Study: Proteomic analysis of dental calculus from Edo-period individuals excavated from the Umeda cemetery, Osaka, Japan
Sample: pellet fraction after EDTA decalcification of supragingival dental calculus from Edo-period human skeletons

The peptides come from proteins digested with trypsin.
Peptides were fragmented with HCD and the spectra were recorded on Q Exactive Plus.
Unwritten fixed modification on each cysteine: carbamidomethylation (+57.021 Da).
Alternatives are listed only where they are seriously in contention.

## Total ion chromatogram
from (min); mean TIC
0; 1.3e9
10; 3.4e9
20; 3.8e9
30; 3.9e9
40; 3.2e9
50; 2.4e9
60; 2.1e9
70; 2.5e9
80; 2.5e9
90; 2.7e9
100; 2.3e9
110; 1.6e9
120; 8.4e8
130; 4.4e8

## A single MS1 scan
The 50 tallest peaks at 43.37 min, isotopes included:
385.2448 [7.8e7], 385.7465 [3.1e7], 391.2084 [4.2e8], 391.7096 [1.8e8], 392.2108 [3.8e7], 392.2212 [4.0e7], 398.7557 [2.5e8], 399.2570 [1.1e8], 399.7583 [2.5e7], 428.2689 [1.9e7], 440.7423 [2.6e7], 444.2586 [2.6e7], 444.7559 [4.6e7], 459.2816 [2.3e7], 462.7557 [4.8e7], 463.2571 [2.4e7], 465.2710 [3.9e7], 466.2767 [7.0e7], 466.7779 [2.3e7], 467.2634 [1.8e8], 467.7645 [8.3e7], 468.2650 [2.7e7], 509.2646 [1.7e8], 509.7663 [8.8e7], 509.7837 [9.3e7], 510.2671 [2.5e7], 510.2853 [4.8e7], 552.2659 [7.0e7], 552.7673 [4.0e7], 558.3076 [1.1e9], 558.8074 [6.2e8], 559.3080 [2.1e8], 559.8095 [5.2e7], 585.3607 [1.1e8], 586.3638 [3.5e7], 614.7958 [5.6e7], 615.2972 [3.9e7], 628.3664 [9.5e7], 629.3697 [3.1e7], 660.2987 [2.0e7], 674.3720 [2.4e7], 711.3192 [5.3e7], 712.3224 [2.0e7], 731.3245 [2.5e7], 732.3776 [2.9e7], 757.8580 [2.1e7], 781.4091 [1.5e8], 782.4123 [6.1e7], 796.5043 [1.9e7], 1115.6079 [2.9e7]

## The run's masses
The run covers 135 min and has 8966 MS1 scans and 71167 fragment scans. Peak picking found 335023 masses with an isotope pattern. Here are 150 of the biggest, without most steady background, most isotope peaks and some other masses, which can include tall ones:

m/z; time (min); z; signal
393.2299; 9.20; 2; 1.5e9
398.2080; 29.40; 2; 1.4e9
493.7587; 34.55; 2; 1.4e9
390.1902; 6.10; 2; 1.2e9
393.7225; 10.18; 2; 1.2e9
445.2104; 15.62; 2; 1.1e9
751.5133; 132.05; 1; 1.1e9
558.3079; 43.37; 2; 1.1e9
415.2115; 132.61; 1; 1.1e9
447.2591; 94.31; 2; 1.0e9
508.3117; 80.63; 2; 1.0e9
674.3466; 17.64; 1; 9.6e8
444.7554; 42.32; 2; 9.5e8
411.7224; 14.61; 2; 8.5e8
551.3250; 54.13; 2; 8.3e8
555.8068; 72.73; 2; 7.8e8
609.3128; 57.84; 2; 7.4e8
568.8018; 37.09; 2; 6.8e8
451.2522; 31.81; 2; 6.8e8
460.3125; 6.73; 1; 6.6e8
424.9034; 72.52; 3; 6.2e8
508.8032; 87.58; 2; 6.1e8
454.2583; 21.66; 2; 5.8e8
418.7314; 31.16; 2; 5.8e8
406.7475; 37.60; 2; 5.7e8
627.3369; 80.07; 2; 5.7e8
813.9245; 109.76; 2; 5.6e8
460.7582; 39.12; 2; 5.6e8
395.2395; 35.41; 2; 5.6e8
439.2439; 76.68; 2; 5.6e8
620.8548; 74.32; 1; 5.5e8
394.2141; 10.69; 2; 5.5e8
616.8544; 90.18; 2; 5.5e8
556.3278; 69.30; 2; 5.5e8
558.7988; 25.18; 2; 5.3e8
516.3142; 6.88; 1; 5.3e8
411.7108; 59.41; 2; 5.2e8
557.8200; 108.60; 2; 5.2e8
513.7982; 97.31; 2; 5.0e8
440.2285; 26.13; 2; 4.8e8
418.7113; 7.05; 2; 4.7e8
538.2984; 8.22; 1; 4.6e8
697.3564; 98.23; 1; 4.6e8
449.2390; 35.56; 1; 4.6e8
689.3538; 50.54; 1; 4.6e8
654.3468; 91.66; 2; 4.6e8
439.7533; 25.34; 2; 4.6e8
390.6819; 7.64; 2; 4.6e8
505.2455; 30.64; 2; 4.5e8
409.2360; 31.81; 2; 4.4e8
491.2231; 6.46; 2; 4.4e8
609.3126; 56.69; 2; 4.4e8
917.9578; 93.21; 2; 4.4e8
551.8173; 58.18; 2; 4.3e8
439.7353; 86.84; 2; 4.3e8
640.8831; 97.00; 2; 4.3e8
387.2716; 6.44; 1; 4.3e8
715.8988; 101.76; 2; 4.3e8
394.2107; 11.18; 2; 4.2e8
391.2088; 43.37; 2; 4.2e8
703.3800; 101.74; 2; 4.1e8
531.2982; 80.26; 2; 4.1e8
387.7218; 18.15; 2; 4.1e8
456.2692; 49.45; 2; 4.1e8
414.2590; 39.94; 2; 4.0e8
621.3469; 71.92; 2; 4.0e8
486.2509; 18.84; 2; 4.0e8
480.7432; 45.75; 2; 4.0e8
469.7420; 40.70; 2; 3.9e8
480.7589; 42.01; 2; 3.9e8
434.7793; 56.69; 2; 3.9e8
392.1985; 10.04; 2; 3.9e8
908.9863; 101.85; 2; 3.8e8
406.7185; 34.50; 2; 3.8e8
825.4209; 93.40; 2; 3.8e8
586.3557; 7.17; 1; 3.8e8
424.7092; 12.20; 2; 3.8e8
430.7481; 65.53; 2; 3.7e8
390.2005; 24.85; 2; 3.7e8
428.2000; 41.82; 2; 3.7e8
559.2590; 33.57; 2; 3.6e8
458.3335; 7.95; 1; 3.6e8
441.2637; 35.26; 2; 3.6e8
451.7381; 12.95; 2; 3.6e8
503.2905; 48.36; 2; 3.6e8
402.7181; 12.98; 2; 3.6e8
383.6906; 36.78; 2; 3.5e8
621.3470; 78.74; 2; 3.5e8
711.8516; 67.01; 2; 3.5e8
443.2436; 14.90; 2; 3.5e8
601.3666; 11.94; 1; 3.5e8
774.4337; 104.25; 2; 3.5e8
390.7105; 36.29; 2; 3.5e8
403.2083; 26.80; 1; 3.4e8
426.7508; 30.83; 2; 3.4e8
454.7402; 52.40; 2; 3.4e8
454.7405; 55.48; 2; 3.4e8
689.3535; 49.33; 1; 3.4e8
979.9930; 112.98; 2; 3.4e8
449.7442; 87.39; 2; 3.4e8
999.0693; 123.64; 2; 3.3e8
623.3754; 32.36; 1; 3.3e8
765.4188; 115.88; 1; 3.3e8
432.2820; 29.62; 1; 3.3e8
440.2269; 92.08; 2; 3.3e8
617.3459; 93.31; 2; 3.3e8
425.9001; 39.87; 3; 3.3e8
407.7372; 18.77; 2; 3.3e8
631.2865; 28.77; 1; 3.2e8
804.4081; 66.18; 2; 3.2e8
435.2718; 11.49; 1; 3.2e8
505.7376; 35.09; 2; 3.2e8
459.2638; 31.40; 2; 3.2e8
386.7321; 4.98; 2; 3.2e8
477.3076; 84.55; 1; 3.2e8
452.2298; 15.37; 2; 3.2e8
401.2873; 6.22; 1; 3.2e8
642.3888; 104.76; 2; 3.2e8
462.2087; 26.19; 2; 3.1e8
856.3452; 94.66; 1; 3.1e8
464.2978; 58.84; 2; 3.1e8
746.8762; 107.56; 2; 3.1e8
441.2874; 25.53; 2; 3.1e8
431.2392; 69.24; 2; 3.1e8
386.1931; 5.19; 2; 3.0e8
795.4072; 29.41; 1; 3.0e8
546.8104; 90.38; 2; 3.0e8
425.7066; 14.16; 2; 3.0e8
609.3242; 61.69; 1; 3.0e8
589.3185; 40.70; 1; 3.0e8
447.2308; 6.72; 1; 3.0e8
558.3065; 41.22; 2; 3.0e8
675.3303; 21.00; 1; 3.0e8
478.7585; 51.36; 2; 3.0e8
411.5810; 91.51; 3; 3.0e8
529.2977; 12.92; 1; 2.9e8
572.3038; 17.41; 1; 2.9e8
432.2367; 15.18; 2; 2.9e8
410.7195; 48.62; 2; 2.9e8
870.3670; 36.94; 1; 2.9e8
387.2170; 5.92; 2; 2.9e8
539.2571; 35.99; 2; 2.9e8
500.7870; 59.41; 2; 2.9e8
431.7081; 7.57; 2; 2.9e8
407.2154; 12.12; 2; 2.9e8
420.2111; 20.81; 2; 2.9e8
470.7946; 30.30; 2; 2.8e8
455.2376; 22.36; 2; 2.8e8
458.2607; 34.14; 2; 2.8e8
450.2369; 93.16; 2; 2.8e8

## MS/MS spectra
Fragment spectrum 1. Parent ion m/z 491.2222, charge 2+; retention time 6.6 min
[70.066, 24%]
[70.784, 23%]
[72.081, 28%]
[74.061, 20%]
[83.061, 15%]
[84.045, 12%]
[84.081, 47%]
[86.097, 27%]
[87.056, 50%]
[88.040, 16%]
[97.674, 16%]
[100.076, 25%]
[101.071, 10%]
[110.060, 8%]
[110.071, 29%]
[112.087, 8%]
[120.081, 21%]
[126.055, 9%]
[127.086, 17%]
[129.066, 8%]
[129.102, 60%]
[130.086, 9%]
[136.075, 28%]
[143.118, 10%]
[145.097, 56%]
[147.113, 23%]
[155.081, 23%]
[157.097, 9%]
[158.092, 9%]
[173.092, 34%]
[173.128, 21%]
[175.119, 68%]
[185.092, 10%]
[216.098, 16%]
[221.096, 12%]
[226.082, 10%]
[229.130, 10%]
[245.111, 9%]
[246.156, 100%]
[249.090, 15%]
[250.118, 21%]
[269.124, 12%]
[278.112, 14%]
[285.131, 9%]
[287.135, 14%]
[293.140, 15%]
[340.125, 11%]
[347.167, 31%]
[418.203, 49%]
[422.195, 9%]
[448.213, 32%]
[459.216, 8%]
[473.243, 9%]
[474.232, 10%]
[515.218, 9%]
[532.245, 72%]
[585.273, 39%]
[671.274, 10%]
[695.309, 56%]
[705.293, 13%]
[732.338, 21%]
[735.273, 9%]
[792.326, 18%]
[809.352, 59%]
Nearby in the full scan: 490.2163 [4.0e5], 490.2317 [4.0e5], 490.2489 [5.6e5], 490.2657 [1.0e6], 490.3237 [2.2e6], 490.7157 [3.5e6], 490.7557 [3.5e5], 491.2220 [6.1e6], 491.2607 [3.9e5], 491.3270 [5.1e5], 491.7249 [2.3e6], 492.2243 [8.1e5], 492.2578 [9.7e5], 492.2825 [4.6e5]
Rank 1: ATNYNAGDR (confidence 0.99)
Labelled peaks: 175.12 = y1, 347.17 = y3, 418.20 = y4, 532.25 = y5, 695.31 = y6, 809.35 = y7, 173.09 = b2, 287.14 = b3, 158.09 = y1-NH3, 515.22 = y5-NH3, 792.33 = y7-NH3, 155.08 = b2-H2O, 269.12 = b3-H2O, 145.10 = a2, 74.06 = imm(T), 87.06 = imm(N), 88.04 = imm(D), 112.09 = imm(R-NH3), 136.08 = imm(Y)

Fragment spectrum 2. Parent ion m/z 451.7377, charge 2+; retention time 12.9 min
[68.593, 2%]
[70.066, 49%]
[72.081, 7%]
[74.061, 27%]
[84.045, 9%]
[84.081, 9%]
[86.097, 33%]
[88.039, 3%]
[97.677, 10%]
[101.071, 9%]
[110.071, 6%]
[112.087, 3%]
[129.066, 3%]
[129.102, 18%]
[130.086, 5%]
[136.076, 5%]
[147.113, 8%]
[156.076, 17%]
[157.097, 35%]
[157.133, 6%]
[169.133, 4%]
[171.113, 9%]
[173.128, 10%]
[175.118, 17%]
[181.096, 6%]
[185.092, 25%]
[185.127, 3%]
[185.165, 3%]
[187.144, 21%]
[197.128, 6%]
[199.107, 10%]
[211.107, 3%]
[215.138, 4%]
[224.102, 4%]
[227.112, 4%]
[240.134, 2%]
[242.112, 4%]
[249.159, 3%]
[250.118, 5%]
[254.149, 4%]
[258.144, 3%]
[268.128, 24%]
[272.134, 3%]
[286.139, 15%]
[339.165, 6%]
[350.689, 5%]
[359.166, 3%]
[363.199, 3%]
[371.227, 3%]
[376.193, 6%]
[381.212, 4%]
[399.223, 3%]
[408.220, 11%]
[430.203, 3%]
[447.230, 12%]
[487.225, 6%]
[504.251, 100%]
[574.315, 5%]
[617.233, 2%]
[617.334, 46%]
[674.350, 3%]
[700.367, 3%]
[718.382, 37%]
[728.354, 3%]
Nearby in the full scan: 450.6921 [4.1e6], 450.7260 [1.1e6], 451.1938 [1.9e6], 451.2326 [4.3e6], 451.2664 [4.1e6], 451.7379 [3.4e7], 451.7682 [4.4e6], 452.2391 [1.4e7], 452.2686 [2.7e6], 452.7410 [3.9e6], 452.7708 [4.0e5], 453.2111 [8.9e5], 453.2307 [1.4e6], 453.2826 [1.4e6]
Rank 1: SPTLGASNR (confidence 0.99)
Labelled peaks: 175.12 = y1, 376.19 = y3, 447.23 = y4, 504.25 = y5, 617.33 = y6, 718.38 = y7, 408.22 = y8^2, 185.09 = b2, 286.14 = b3, 399.22 = b4, 728.35 = b8, 272.13 = y2-NH3, 359.17 = y3-NH3, 430.20 = y4-NH3, 487.23 = y5-NH3, 700.37 = y7-H2O, 350.69 = y7-H2O^2, 268.13 = b3-H2O, 381.21 = b4-H2O, 157.10 = a2, 258.14 = a3, 371.23 = a4, 101.07 = internal GA-CO, 129.07 = internal GA, 171.11 = internal LG, 181.10 = internal PT-H2O, 187.14 = internal TL-CO, 197.13 = internal TL-H2O, 199.11 = internal PT, 215.14 = internal TL, 70.07 = imm(P), 74.06 = imm(T), 86.10 = imm(L/I), 112.09 = imm(R-NH3)

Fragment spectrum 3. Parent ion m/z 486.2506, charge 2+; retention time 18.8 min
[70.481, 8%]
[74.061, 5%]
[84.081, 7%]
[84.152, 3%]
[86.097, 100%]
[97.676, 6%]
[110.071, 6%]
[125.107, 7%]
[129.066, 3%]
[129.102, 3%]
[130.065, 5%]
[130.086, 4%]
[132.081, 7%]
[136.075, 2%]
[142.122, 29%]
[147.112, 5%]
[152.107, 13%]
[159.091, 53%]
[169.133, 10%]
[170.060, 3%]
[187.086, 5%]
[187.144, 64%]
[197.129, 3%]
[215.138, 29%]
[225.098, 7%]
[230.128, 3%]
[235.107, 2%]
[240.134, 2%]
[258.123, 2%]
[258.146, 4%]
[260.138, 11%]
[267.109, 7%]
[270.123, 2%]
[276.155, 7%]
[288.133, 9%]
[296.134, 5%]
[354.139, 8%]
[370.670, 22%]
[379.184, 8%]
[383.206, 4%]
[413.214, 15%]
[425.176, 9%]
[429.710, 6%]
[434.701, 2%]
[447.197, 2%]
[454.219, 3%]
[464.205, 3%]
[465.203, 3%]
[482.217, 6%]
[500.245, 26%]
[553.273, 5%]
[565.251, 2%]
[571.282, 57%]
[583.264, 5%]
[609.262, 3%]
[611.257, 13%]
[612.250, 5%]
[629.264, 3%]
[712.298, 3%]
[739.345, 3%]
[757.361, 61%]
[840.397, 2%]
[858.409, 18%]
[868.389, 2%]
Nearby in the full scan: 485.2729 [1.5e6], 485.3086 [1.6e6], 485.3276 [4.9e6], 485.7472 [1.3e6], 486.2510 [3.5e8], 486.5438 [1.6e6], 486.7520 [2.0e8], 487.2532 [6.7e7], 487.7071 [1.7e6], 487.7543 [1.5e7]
Rank 1: LTWASHEK (confidence 0.99)
Labelled peaks: 147.11 = y1, 276.16 = y2, 413.21 = y3, 500.25 = y4, 571.28 = y5, 757.36 = y6, 379.18 = y6^2, 858.41 = y7, 429.71 = y7^2, 215.14 = b2, 129.10 = y1-H2O, 130.09 = y1-NH3, 258.15 = y2-H2O, 553.27 = y5-H2O, 739.35 = y6-H2O, 370.67 = y6-NH3^2, 840.40 = y7-H2O, 197.13 = b2-H2O, 383.21 = b3-H2O, 187.14 = a2, 225.10 = internal SH, 230.13 = internal WA-CO, 258.12 = internal WA, 260.14 = internal TW-CO, 267.11 = internal HE, 270.12 = internal TW-H2O, 288.13 = internal TW, 296.13 = internal ASH, 354.14 = internal SHE, 425.18 = internal ASHE, 482.22 = internal WASH, 74.06 = imm(T), 84.08 = imm(K-NH3), 86.10 = imm(L/I), 110.07 = imm(H), 159.09 = imm(W)

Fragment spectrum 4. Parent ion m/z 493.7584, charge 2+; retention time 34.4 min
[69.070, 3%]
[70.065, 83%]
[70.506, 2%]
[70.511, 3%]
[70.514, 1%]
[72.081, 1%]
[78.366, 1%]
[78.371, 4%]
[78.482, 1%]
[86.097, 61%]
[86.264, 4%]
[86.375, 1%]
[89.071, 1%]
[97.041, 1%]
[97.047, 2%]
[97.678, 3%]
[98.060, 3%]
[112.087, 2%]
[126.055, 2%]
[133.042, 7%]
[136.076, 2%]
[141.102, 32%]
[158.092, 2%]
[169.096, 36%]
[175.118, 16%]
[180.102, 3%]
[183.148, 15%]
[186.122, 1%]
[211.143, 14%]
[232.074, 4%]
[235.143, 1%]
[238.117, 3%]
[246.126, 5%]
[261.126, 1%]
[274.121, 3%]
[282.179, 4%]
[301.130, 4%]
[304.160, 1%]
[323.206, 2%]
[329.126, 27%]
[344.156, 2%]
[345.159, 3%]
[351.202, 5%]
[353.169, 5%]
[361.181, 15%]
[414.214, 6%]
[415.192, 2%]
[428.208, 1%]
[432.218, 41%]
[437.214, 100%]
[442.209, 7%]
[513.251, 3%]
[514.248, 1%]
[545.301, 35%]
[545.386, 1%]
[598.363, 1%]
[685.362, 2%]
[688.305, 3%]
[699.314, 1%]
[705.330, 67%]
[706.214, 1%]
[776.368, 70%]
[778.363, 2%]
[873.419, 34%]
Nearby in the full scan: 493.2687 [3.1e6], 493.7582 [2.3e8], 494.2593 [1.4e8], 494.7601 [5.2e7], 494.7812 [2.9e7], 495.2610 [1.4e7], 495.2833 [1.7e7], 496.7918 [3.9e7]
Rank 1: IPACIAGER (confidence 0.99)
Labelled peaks: 175.12 = y1, 304.16 = y2, 361.18 = y3, 432.22 = y4, 545.30 = y5, 705.33 = y6, 353.17 = y6^2, 776.37 = y7, 873.42 = y8, 437.21 = y8^2, 211.14 = b2, 282.18 = b3, 442.21 = b4, 158.09 = y1-NH3, 344.16 = y3-NH3, 415.19 = y4-NH3, 688.31 = y6-NH3, 428.21 = y8-H2O^2, 183.15 = a2, 414.21 = a4, 141.10 = internal PA-CO, 169.10 = internal PA, 232.07 = internal AC, 246.13 = internal CI-CO, 274.12 = internal CI, 329.13 = internal PAC, 345.16 = internal ACI, 70.07 = imm(P), 86.10 = imm(L/I), 112.09 = imm(R-NH3), 133.04 = imm(C(cam))

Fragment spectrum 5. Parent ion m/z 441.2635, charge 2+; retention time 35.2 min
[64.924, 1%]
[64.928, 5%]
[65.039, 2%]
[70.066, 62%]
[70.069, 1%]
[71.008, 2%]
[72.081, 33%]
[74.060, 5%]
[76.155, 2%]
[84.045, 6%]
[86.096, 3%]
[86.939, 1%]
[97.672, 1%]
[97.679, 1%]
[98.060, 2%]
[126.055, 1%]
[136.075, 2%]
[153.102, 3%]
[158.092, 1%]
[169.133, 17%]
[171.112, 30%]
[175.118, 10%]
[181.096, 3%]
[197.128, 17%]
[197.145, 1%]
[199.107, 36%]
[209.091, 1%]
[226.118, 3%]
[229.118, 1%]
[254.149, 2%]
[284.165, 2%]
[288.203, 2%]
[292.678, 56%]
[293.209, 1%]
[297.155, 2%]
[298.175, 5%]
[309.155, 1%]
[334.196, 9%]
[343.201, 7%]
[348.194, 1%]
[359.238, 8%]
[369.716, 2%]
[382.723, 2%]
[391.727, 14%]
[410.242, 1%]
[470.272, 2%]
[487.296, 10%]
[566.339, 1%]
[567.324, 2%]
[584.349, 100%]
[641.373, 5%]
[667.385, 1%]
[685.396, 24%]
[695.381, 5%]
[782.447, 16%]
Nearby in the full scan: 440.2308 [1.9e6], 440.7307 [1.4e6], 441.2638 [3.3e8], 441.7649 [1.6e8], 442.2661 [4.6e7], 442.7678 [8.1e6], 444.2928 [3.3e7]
Rank 1: VPTPQAIR (confidence 0.99)
Labelled peaks: 175.12 = y1, 288.20 = y2, 359.24 = y3, 487.30 = y4, 584.35 = y5, 292.68 = y5^2, 685.40 = y6, 343.20 = y6^2, 782.45 = y7, 391.73 = y7^2, 197.13 = b2, 298.18 = b3, 158.09 = y1-NH3, 470.27 = y4-NH3, 567.32 = y5-NH3, 284.17 = y5-NH3^2, 667.39 = y6-H2O, 334.20 = y6-H2O^2, 382.72 = y7-H2O^2, 169.13 = a2, 171.11 = internal PT-CO, 181.10 = internal PT-H2O, 199.11 = internal PT, 226.12 = internal PQ, 297.16 = internal PQA, 70.07 = imm(P), 72.08 = imm(V), 74.06 = imm(T), 84.05 = imm(Q-NH3), 86.10 = imm(L/I)

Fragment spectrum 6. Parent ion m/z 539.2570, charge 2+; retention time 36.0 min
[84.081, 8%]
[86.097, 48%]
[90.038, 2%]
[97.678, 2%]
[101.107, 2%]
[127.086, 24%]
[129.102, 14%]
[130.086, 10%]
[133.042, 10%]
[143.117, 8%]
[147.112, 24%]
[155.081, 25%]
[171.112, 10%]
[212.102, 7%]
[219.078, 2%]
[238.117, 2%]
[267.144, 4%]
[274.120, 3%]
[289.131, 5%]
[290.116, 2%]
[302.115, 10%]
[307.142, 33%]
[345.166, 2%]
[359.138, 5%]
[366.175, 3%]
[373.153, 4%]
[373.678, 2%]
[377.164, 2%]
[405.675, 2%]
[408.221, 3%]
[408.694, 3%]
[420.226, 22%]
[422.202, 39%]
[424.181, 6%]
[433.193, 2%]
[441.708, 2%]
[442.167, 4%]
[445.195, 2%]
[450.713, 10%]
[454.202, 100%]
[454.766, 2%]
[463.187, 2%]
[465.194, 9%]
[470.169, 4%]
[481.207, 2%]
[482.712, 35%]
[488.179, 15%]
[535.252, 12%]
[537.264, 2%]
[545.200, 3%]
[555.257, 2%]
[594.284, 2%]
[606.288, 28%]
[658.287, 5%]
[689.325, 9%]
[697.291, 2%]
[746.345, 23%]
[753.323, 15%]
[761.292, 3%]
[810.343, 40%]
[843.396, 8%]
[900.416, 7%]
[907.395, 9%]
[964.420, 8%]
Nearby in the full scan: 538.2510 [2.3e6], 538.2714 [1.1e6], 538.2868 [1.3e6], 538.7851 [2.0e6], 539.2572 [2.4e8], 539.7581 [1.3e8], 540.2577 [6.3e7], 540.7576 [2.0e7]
Rank 1: LGPGM(ox)ADICK (confidence 0.99)
Labelled peaks: 147.11 = y1, 307.14 = y2, 420.23 = y3, 535.25 = y4, 606.29 = y5, 753.32 = y6, 377.16 = y6^2, 810.34 = y7, 405.68 = y7^2, 907.40 = y8, 454.20 = y8^2, 964.42 = y9, 482.71 = y9^2, 171.11 = b2, 658.29 = b7, 129.10 = y1-H2O, 130.09 = y1-NH3, 289.13 = y2-H2O, 290.12 = y2-NH3, 689.33 = y6-CH4SO, 345.17 = y6-CH4SO^2, 746.35 = y7-CH4SO, 373.68 = y7-CH4SO^2, 843.40 = y8-CH4SO, 422.20 = y8-CH4SO^2, 445.20 = y8-H2O^2, 900.42 = y9-CH4SO, 450.71 = y9-CH4SO^2, 408.22 = b5-CH4SO, 594.28 = b7-CH4SO, 143.12 = a2, 127.09 = internal GP-CO, 155.08 = internal GP, 212.10 = internal GPG, 219.08 = internal M(ox)A, 274.12 = internal IC, 302.12 = internal PGM(ox), 359.14 = internal GPGM(ox), 373.15 = internal PGM(ox)A, 488.18 = internal PGM(ox)AD, 84.08 = imm(K-NH3), 86.10 = imm(L/I), 101.11 = imm(K), 133.04 = imm(C(cam))

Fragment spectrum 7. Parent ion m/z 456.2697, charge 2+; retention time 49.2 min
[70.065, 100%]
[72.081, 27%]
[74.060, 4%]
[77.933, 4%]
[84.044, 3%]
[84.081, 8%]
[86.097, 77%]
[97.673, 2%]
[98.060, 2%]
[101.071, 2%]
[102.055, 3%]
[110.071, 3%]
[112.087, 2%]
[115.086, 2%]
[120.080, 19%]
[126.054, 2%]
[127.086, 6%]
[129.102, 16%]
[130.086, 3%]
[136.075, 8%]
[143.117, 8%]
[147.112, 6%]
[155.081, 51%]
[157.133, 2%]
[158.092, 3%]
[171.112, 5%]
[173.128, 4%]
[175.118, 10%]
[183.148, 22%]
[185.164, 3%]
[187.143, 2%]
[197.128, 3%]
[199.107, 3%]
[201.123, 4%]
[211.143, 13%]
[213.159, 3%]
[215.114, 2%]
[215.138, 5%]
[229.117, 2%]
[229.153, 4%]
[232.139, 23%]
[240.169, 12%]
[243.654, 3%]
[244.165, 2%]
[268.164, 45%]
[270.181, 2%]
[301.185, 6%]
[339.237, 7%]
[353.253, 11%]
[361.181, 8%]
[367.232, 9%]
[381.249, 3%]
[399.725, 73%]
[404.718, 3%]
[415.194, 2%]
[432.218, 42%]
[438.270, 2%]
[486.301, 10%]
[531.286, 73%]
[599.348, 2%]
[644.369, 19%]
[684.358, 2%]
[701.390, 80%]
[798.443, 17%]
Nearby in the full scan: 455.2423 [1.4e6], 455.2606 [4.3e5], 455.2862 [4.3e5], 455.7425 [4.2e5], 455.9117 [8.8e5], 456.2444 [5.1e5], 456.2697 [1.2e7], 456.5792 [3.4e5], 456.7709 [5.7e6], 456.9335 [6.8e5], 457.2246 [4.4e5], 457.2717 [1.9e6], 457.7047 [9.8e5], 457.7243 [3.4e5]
Rank 1: LPGIVAEGR (confidence 0.99)
Labelled peaks: 175.12 = y1, 232.14 = y2, 361.18 = y3, 432.22 = y4, 531.29 = y5, 644.37 = y6, 701.39 = y7, 798.44 = y8, 399.73 = y8^2, 211.14 = b2, 268.16 = b3, 381.25 = b4, 158.09 = y1-NH3, 215.11 = y2-NH3, 415.19 = y4-NH3, 684.36 = y7-NH3, 183.15 = a2, 240.17 = a3, 353.25 = a4, 127.09 = internal PG-CO, 143.12 = internal GI-CO, 155.08 = internal PG, 171.11 = internal GI, 185.16 = internal IV-CO, 213.16 = internal IV, 270.18 = internal GIV, 367.23 = internal PGIV, 438.27 = internal PGIVA, 70.07 = imm(P), 72.08 = imm(V), 84.04 = imm(E-H2O), 86.10 = imm(L/I), 102.06 = imm(E), 112.09 = imm(R-NH3)

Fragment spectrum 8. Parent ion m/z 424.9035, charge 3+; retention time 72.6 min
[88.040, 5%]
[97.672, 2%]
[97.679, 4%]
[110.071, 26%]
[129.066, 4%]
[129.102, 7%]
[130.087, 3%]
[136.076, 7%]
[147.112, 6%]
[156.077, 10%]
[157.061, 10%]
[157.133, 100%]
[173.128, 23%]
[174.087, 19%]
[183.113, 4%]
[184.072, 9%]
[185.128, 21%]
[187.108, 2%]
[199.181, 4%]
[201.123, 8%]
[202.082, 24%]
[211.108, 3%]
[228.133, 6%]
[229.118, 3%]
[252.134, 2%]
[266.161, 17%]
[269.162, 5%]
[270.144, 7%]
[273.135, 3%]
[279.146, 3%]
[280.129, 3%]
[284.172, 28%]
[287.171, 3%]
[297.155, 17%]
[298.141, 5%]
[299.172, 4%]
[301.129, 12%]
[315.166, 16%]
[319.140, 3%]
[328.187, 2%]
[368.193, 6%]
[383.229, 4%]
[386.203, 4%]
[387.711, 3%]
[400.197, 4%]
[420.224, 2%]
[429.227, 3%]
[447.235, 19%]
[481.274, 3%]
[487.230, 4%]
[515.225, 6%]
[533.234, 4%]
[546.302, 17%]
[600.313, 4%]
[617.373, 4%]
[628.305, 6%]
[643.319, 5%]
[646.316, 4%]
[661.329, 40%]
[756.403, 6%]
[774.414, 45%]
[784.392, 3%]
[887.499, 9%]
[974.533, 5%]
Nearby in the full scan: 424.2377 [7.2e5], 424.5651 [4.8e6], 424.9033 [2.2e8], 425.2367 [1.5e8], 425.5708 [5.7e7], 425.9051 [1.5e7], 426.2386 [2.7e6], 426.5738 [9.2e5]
Rank 1: ALNSIIDVYHK (confidence 0.99)
Labelled peaks: 147.11 = y1, 284.17 = y2, 447.24 = y3, 546.30 = y4, 661.33 = y5, 774.41 = y6, 387.71 = y6^2, 887.50 = y7, 974.53 = y8, 185.13 = b2, 299.17 = b3, 386.20 = b4, 129.10 = y1-H2O, 130.09 = y1-NH3, 266.16 = y2-H2O, 429.23 = y3-H2O, 643.32 = y5-H2O, 756.40 = y6-H2O, 368.19 = b4-H2O, 481.27 = b5-H2O, 157.13 = a2, 173.13 = internal SI-CO, 174.09 = internal NS-CO, 183.11 = internal SI-H2O, 184.07 = internal NS-H2O, 201.12 = internal SI, 202.08 = internal NS, 228.13 = internal LN, 229.12 = internal ID, 273.14 = internal YH-CO, 297.16 = internal LNS-H2O, 301.13 = internal YH, 315.17 = internal LNS, 328.19 = internal IDV, 400.20 = internal VYH, 515.23 = internal DVYH, 88.04 = imm(D), 110.07 = imm(H), 136.08 = imm(Y)

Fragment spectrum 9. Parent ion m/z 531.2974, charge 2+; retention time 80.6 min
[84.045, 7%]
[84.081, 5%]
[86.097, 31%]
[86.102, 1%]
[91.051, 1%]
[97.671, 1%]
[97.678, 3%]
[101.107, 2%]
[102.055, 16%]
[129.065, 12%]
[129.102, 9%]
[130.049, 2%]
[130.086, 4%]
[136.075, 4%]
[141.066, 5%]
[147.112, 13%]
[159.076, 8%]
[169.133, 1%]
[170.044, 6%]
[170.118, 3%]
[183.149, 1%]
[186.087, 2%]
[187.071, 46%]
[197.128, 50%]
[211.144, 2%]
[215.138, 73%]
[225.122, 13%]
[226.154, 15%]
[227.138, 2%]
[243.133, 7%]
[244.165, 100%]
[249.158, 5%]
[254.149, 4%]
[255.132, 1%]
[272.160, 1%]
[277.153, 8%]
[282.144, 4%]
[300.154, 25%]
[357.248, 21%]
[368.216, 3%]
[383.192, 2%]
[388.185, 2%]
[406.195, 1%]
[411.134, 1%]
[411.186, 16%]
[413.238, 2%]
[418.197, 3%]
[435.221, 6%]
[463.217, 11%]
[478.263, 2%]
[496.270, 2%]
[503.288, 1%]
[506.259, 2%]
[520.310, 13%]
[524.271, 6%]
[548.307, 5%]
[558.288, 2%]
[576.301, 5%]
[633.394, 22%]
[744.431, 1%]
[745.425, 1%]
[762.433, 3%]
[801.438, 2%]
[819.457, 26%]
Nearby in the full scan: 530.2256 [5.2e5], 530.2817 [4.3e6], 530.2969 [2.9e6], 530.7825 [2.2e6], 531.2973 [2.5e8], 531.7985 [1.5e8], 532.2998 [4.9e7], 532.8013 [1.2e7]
Rank 1: EIGELYLPK (confidence 0.99)
Labelled peaks: 147.11 = y1, 244.17 = y2, 357.25 = y3, 520.31 = y4, 633.39 = y5, 762.43 = y6, 819.46 = y7, 243.13 = b2, 300.15 = b3, 129.10 = y1-H2O, 130.09 = y1-NH3, 226.15 = y2-H2O, 227.14 = y2-NH3, 503.29 = y4-NH3, 744.43 = y6-H2O, 225.12 = b2-H2O, 282.14 = b3-H2O, 411.19 = b4-H2O, 524.27 = b5-H2O, 102.06 = a1, 215.14 = a2, 272.16 = a3, 159.08 = internal GE-CO, 183.15 = internal LP-CO, 187.07 = internal GE, 211.14 = internal LP, 249.16 = internal LY-CO, 277.15 = internal LY, 388.19 = internal ELY-H2O, 406.20 = internal ELY, 413.24 = internal IGEL, 463.22 = internal GELY, 84.05 = imm(E-H2O), 84.08 = imm(K-NH3), 86.10 = imm(L/I), 101.11 = imm(K), 136.08 = imm(Y)

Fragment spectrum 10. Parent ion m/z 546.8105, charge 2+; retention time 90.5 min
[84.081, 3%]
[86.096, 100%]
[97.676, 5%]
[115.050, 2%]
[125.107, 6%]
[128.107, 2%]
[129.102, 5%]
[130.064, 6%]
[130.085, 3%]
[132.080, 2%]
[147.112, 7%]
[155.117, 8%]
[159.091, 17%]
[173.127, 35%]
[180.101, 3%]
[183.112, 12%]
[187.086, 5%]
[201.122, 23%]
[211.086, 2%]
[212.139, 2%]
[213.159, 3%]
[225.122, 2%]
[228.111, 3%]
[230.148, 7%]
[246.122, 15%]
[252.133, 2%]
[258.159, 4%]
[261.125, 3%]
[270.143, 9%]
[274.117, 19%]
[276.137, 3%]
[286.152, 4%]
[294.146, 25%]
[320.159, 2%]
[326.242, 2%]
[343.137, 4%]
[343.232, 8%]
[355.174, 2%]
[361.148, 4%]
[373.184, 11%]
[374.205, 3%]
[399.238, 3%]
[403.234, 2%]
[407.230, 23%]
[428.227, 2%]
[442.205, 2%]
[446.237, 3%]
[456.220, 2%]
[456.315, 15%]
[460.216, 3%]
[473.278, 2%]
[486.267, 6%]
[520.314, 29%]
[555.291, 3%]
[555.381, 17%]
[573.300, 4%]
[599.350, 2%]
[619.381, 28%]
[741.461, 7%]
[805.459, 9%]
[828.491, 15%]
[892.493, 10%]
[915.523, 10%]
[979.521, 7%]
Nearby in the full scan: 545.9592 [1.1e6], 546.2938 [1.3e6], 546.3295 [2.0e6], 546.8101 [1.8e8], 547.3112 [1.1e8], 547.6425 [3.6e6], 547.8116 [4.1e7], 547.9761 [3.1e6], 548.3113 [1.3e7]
Rank 1: LSSWVLLM(ox)K (confidence 0.99)
Labelled peaks: 147.11 = y1, 294.15 = y2, 407.23 = y3, 520.31 = y4, 619.38 = y5, 805.46 = y6, 403.23 = y6^2, 892.49 = y7, 979.52 = y8, 201.12 = b2, 573.30 = b5, 129.10 = y1-H2O, 130.09 = y1-NH3, 230.15 = y2-CH4SO, 276.14 = y2-H2O, 343.23 = y3-CH4SO, 456.32 = y4-CH4SO, 555.38 = y5-CH4SO, 741.46 = y6-CH4SO, 828.49 = y7-CH4SO, 915.52 = y8-CH4SO, 183.11 = b2-H2O, 270.14 = b3-H2O, 456.22 = b4-H2O, 555.29 = b5-H2O, 173.13 = a2, 213.16 = internal VL, 246.12 = internal SW-CO, 258.16 = internal WV-CO, 261.13 = internal LM(ox), 274.12 = internal SW, 286.15 = internal WV, 326.24 = internal VLL, 343.14 = internal SSW-H2O, 355.17 = internal SWV-H2O, 361.15 = internal SSW, 373.18 = internal SWV, 374.21 = internal LLM(ox), 399.24 = internal WVL, 460.22 = internal SSWV, 473.28 = internal VLLM(ox), 486.27 = internal SWVL, 84.08 = imm(K-NH3), 86.10 = imm(L/I), 159.09 = imm(W)

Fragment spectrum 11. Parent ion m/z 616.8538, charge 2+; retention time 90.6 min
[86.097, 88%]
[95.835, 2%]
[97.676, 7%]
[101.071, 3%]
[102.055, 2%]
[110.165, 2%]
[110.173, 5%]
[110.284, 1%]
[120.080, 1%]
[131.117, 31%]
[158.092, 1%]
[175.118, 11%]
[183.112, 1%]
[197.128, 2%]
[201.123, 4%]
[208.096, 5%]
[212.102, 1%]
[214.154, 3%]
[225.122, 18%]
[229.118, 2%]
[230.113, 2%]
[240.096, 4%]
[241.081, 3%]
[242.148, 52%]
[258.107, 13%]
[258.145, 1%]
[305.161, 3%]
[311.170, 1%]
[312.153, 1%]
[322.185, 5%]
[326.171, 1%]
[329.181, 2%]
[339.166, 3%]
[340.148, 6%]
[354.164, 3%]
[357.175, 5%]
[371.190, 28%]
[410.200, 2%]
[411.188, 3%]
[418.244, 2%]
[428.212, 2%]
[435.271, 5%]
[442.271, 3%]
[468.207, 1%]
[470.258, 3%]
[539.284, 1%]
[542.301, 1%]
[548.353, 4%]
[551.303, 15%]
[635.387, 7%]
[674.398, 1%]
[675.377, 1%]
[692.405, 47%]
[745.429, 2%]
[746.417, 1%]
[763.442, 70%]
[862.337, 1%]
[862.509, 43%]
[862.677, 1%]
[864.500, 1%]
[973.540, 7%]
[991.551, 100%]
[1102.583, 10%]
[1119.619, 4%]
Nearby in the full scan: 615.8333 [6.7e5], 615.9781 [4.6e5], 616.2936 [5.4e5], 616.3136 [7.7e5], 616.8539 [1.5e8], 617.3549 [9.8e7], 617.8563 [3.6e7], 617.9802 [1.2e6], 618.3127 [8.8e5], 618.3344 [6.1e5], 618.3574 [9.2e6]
Rank 1: IQEVAGSLIFR (confidence 0.99)
Labelled peaks: 175.12 = y1, 322.19 = y2, 435.27 = y3, 548.35 = y4, 635.39 = y5, 692.41 = y6, 763.44 = y7, 862.51 = y8, 991.55 = y9, 1119.62 = y10, 242.15 = b2, 371.19 = b3, 470.26 = b4, 158.09 = y1-NH3, 305.16 = y2-NH3, 418.24 = y3-NH3, 674.40 = y6-H2O, 675.38 = y6-NH3, 745.43 = y7-H2O, 746.42 = y7-NH3, 973.54 = y9-H2O, 1102.58 = y10-NH3, 551.30 = y10-H2O^2, 225.12 = b2-NH3, 354.16 = b3-NH3, 214.15 = a2, 183.11 = internal SL-H2O, 201.12 = internal SL, 229.12 = internal EV, 230.11 = internal QE-CO, 240.10 = internal QE-H2O, 258.11 = internal QE, 258.15 = internal GSL, 329.18 = internal AGSL, 339.17 = internal QEV-H2O, 357.18 = internal QEV, 428.21 = internal QEVA, 86.10 = imm(L/I), 101.07 = imm(Q), 102.06 = imm(E), 120.08 = imm(F)

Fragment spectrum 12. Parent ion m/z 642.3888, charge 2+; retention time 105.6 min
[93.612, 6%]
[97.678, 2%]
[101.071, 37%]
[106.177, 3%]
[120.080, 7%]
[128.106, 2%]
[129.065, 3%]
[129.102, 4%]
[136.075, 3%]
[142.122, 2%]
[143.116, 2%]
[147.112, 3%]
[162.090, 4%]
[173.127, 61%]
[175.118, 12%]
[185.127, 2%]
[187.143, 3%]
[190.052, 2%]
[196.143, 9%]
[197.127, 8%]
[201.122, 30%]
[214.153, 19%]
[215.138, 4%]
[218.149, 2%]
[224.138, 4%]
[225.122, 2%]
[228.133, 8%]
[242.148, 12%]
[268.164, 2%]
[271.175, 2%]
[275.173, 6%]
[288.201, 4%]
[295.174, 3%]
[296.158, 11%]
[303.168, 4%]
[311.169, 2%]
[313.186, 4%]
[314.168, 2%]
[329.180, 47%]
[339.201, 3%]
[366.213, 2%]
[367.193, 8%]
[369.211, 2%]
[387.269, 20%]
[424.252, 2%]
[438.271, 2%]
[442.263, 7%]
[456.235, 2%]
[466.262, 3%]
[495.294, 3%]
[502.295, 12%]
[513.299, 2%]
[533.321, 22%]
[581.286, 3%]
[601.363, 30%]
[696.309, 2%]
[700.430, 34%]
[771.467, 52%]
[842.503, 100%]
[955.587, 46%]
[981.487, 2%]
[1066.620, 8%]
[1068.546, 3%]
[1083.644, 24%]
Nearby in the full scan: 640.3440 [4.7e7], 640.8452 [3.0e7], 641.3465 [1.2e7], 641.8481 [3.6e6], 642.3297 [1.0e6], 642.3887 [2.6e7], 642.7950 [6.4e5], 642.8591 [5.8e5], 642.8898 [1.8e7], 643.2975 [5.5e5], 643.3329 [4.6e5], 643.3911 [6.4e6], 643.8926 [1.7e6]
Rank 1: TVQIAAVVDVIR (confidence 0.99)
Labelled peaks: 175.12 = y1, 288.20 = y2, 387.27 = y3, 502.30 = y4, 601.36 = y5, 700.43 = y6, 771.47 = y7, 842.50 = y8, 955.59 = y9, 1083.64 = y10, 201.12 = b2, 329.18 = b3, 442.26 = b4, 513.30 = b5, 271.18 = y2-NH3, 1066.62 = y10-NH3, 533.32 = y10-H2O^2, 311.17 = b3-H2O, 424.25 = b4-H2O, 495.29 = b5-H2O, 173.13 = a2, 185.13 = internal IA, 214.15 = internal QI-CO, 228.13 = internal VQ, 242.15 = internal QI, 313.19 = internal QIA, 314.17 = internal VVD, 101.07 = imm(Q)

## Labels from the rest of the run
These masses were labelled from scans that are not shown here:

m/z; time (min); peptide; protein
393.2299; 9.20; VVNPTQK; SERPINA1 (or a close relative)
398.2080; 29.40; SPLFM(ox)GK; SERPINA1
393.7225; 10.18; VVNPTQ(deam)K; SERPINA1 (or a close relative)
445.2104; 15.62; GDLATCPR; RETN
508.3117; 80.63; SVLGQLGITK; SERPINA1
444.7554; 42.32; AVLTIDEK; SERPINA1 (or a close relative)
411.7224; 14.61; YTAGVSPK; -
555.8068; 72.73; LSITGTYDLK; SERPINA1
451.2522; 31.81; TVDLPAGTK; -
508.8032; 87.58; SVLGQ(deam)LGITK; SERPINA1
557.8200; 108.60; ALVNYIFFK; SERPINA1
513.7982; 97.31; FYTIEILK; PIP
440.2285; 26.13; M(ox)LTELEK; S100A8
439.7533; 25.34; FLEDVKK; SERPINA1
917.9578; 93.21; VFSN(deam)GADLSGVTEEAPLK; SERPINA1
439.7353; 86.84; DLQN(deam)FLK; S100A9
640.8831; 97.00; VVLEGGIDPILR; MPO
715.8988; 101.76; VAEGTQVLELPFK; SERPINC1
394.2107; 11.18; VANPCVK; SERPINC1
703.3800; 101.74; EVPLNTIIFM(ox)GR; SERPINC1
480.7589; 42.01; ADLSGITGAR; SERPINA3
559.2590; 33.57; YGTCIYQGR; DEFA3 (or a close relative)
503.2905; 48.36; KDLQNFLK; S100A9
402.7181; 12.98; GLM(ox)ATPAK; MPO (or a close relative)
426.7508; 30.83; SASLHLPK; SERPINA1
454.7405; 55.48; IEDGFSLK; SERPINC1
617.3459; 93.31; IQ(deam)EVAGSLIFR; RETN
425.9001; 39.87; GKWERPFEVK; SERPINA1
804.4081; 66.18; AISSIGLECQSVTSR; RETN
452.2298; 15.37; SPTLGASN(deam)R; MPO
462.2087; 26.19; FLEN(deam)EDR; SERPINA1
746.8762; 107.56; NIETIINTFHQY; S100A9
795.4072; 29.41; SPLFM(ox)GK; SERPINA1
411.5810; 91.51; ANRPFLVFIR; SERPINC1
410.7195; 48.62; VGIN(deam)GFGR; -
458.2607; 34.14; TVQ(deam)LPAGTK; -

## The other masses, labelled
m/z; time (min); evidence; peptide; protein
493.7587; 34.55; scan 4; IPACIAGER; DEFA3 (or a close relative)
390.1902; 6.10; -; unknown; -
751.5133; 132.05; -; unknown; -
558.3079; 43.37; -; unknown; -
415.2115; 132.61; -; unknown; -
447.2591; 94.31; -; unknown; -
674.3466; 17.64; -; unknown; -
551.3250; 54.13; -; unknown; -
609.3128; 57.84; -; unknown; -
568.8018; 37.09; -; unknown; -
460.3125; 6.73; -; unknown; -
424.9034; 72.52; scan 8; ALNSIIDVYHK; S100A8
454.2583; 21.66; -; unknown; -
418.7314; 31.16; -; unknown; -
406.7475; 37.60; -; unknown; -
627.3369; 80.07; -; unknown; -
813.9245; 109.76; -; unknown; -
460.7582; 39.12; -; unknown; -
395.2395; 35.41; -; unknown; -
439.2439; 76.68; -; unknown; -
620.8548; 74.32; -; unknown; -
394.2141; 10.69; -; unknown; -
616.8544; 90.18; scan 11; IQEVAGSLIFR; RETN
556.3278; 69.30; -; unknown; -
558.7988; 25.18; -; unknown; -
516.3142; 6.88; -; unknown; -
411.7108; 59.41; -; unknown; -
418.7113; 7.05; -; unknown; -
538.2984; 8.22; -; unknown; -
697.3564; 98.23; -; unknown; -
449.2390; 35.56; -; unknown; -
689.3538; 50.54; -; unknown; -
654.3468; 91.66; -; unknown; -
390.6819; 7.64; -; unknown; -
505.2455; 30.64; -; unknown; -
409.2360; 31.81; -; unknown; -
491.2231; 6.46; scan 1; ATNYNAGDR; LYZ
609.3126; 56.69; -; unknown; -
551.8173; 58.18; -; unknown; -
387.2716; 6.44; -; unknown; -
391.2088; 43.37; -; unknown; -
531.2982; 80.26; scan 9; EIGELYLPK; SERPINA3
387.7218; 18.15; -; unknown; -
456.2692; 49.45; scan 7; LPGIVAEGR; SERPINC1
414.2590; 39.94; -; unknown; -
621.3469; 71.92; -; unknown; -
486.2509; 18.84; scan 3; LTWASHEK; S100A9
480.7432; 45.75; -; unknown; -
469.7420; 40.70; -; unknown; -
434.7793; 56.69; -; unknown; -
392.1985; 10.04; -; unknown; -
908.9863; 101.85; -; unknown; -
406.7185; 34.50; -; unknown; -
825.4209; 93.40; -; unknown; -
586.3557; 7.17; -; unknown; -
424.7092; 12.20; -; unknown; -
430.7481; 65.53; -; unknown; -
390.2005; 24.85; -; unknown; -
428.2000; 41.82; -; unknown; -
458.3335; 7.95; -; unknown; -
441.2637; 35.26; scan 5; VPTPQAIR; PGLYRP1
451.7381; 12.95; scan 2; SPTLGASNR; MPO
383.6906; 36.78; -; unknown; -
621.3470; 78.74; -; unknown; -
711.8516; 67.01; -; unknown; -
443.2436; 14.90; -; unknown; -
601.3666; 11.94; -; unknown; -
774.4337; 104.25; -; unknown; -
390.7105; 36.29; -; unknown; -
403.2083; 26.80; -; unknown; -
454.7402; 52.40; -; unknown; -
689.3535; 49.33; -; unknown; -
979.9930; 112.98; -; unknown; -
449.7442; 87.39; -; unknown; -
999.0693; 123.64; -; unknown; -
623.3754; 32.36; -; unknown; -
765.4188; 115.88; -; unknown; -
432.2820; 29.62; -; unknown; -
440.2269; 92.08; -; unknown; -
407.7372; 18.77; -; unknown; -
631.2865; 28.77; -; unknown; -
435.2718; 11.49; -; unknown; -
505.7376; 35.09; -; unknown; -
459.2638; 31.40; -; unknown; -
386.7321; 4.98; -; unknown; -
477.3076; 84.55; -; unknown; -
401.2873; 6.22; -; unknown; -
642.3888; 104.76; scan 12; TVQIAAVVDVIR; PIP
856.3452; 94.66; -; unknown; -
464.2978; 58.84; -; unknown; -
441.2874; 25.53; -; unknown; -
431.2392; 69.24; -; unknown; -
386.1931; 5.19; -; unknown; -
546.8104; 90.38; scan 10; LSSWVLLM(ox)K; SERPINA1
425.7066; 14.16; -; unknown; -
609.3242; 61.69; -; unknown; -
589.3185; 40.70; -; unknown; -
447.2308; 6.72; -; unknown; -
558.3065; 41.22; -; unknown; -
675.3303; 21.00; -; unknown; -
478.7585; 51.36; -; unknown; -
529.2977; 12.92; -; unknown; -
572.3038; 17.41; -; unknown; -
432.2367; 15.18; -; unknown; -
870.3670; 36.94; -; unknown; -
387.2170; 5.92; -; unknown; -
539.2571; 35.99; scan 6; LGPGM(ox)ADICK; PSAP
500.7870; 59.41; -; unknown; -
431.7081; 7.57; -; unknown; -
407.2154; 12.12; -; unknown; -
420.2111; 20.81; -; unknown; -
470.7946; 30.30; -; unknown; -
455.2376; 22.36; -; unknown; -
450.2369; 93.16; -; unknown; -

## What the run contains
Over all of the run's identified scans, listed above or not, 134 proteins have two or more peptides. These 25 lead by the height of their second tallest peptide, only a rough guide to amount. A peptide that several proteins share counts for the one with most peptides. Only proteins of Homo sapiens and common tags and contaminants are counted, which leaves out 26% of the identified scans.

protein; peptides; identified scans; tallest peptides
Alpha-1-antitrypsin (SERPINA1, P01009); 100; 586; 1.5e9 1.4e9 1.0e9
Resistin (RETN, Q9HD89); 27; 145; 1.1e9 5.5e8 3.2e8
Protein S100-A8 (S100A8, P05109); 13; 90; 6.2e8 4.8e8 4.5e8
Protein S100-A9 (S100A9, P06702); 31; 305; 4.4e8 4.3e8 4.0e8
Antithrombin-III (SERPINC1, P01008); 84; 418; 4.3e8 4.2e8 4.1e8
Alpha-1-antichymotrypsin (SERPINA3, P01011); 48; 165; 4.1e8 3.9e8 2.0e8
Myeloperoxidase (MPO, P05164); 72; 310; 4.3e8 3.6e8 3.6e8
Neutrophil defensin 3 (DEFA3, P59666) (or a close relative); 5; 25; 1.4e9 3.6e8 6.7e7
Prolactin-inducible protein (PIP, P12273); 19; 155; 5.0e8 3.2e8 1.5e8
Lysozyme C (LYZ, P61626); 21; 62; 4.4e8 2.3e8 2.1e8
Albumin (ALB, P02768); 59; 202; 2.1e8 2.1e8 2.1e8
Serpin B10 (SERPINB10, P48595); 26; 111; 1.8e8 1.3e8 1.1e8
Cystatin-S (CST4, P01036); 14; 42; 1.3e8 1.3e8 8.6e7
Bactericidal permeability-increasing protein (BPI, P17213); 22; 63; 1.6e8 1.2e8 5.9e7
Plasma protease C1 inhibitor (SERPING1, P05155); 19; 53; 1.2e8 1.1e8 5.2e7
Peptidoglycan recognition protein 1 (PGLYRP1, O75594); 20; 58; 3.6e8 1.0e8 4.7e7
Leukocyte elastase inhibitor (SERPINB1, P30740); 29; 85; 1.1e8 9.8e7 8.3e7
Heterogeneous nuclear ribonucleoproteins C1/C2 (HNRNPC, P07910); 6; 26; 1.3e8 6.1e7 4.9e7
Vasodilator-stimulated phosphoprotein (VASP, P50552); 9; 27; 6.5e7 6.0e7 1.8e7
Myeloblastin (PRTN3, P24158); 6; 15; 1.0e8 6.0e7 3.8e7
Eosinophil cationic protein (RNASE3, P12724); 7; 13; 1.9e8 6.0e7 1.0e7
Lipocalin-1 (LCN1, P31025); 4; 7; 8.1e7 5.9e7 4.1e6
Zinc-alpha-2-glycoprotein (AZGP1, P25311); 9; 15; 4.8e7 4.8e7 4.1e7
Antileukoproteinase (SLPI, P03973); 3; 3; 4.2e7 4.1e7 8.1e6
Complement C3 (C3, P01024); 45; 79; 7.6e7 4.0e7 3.3e7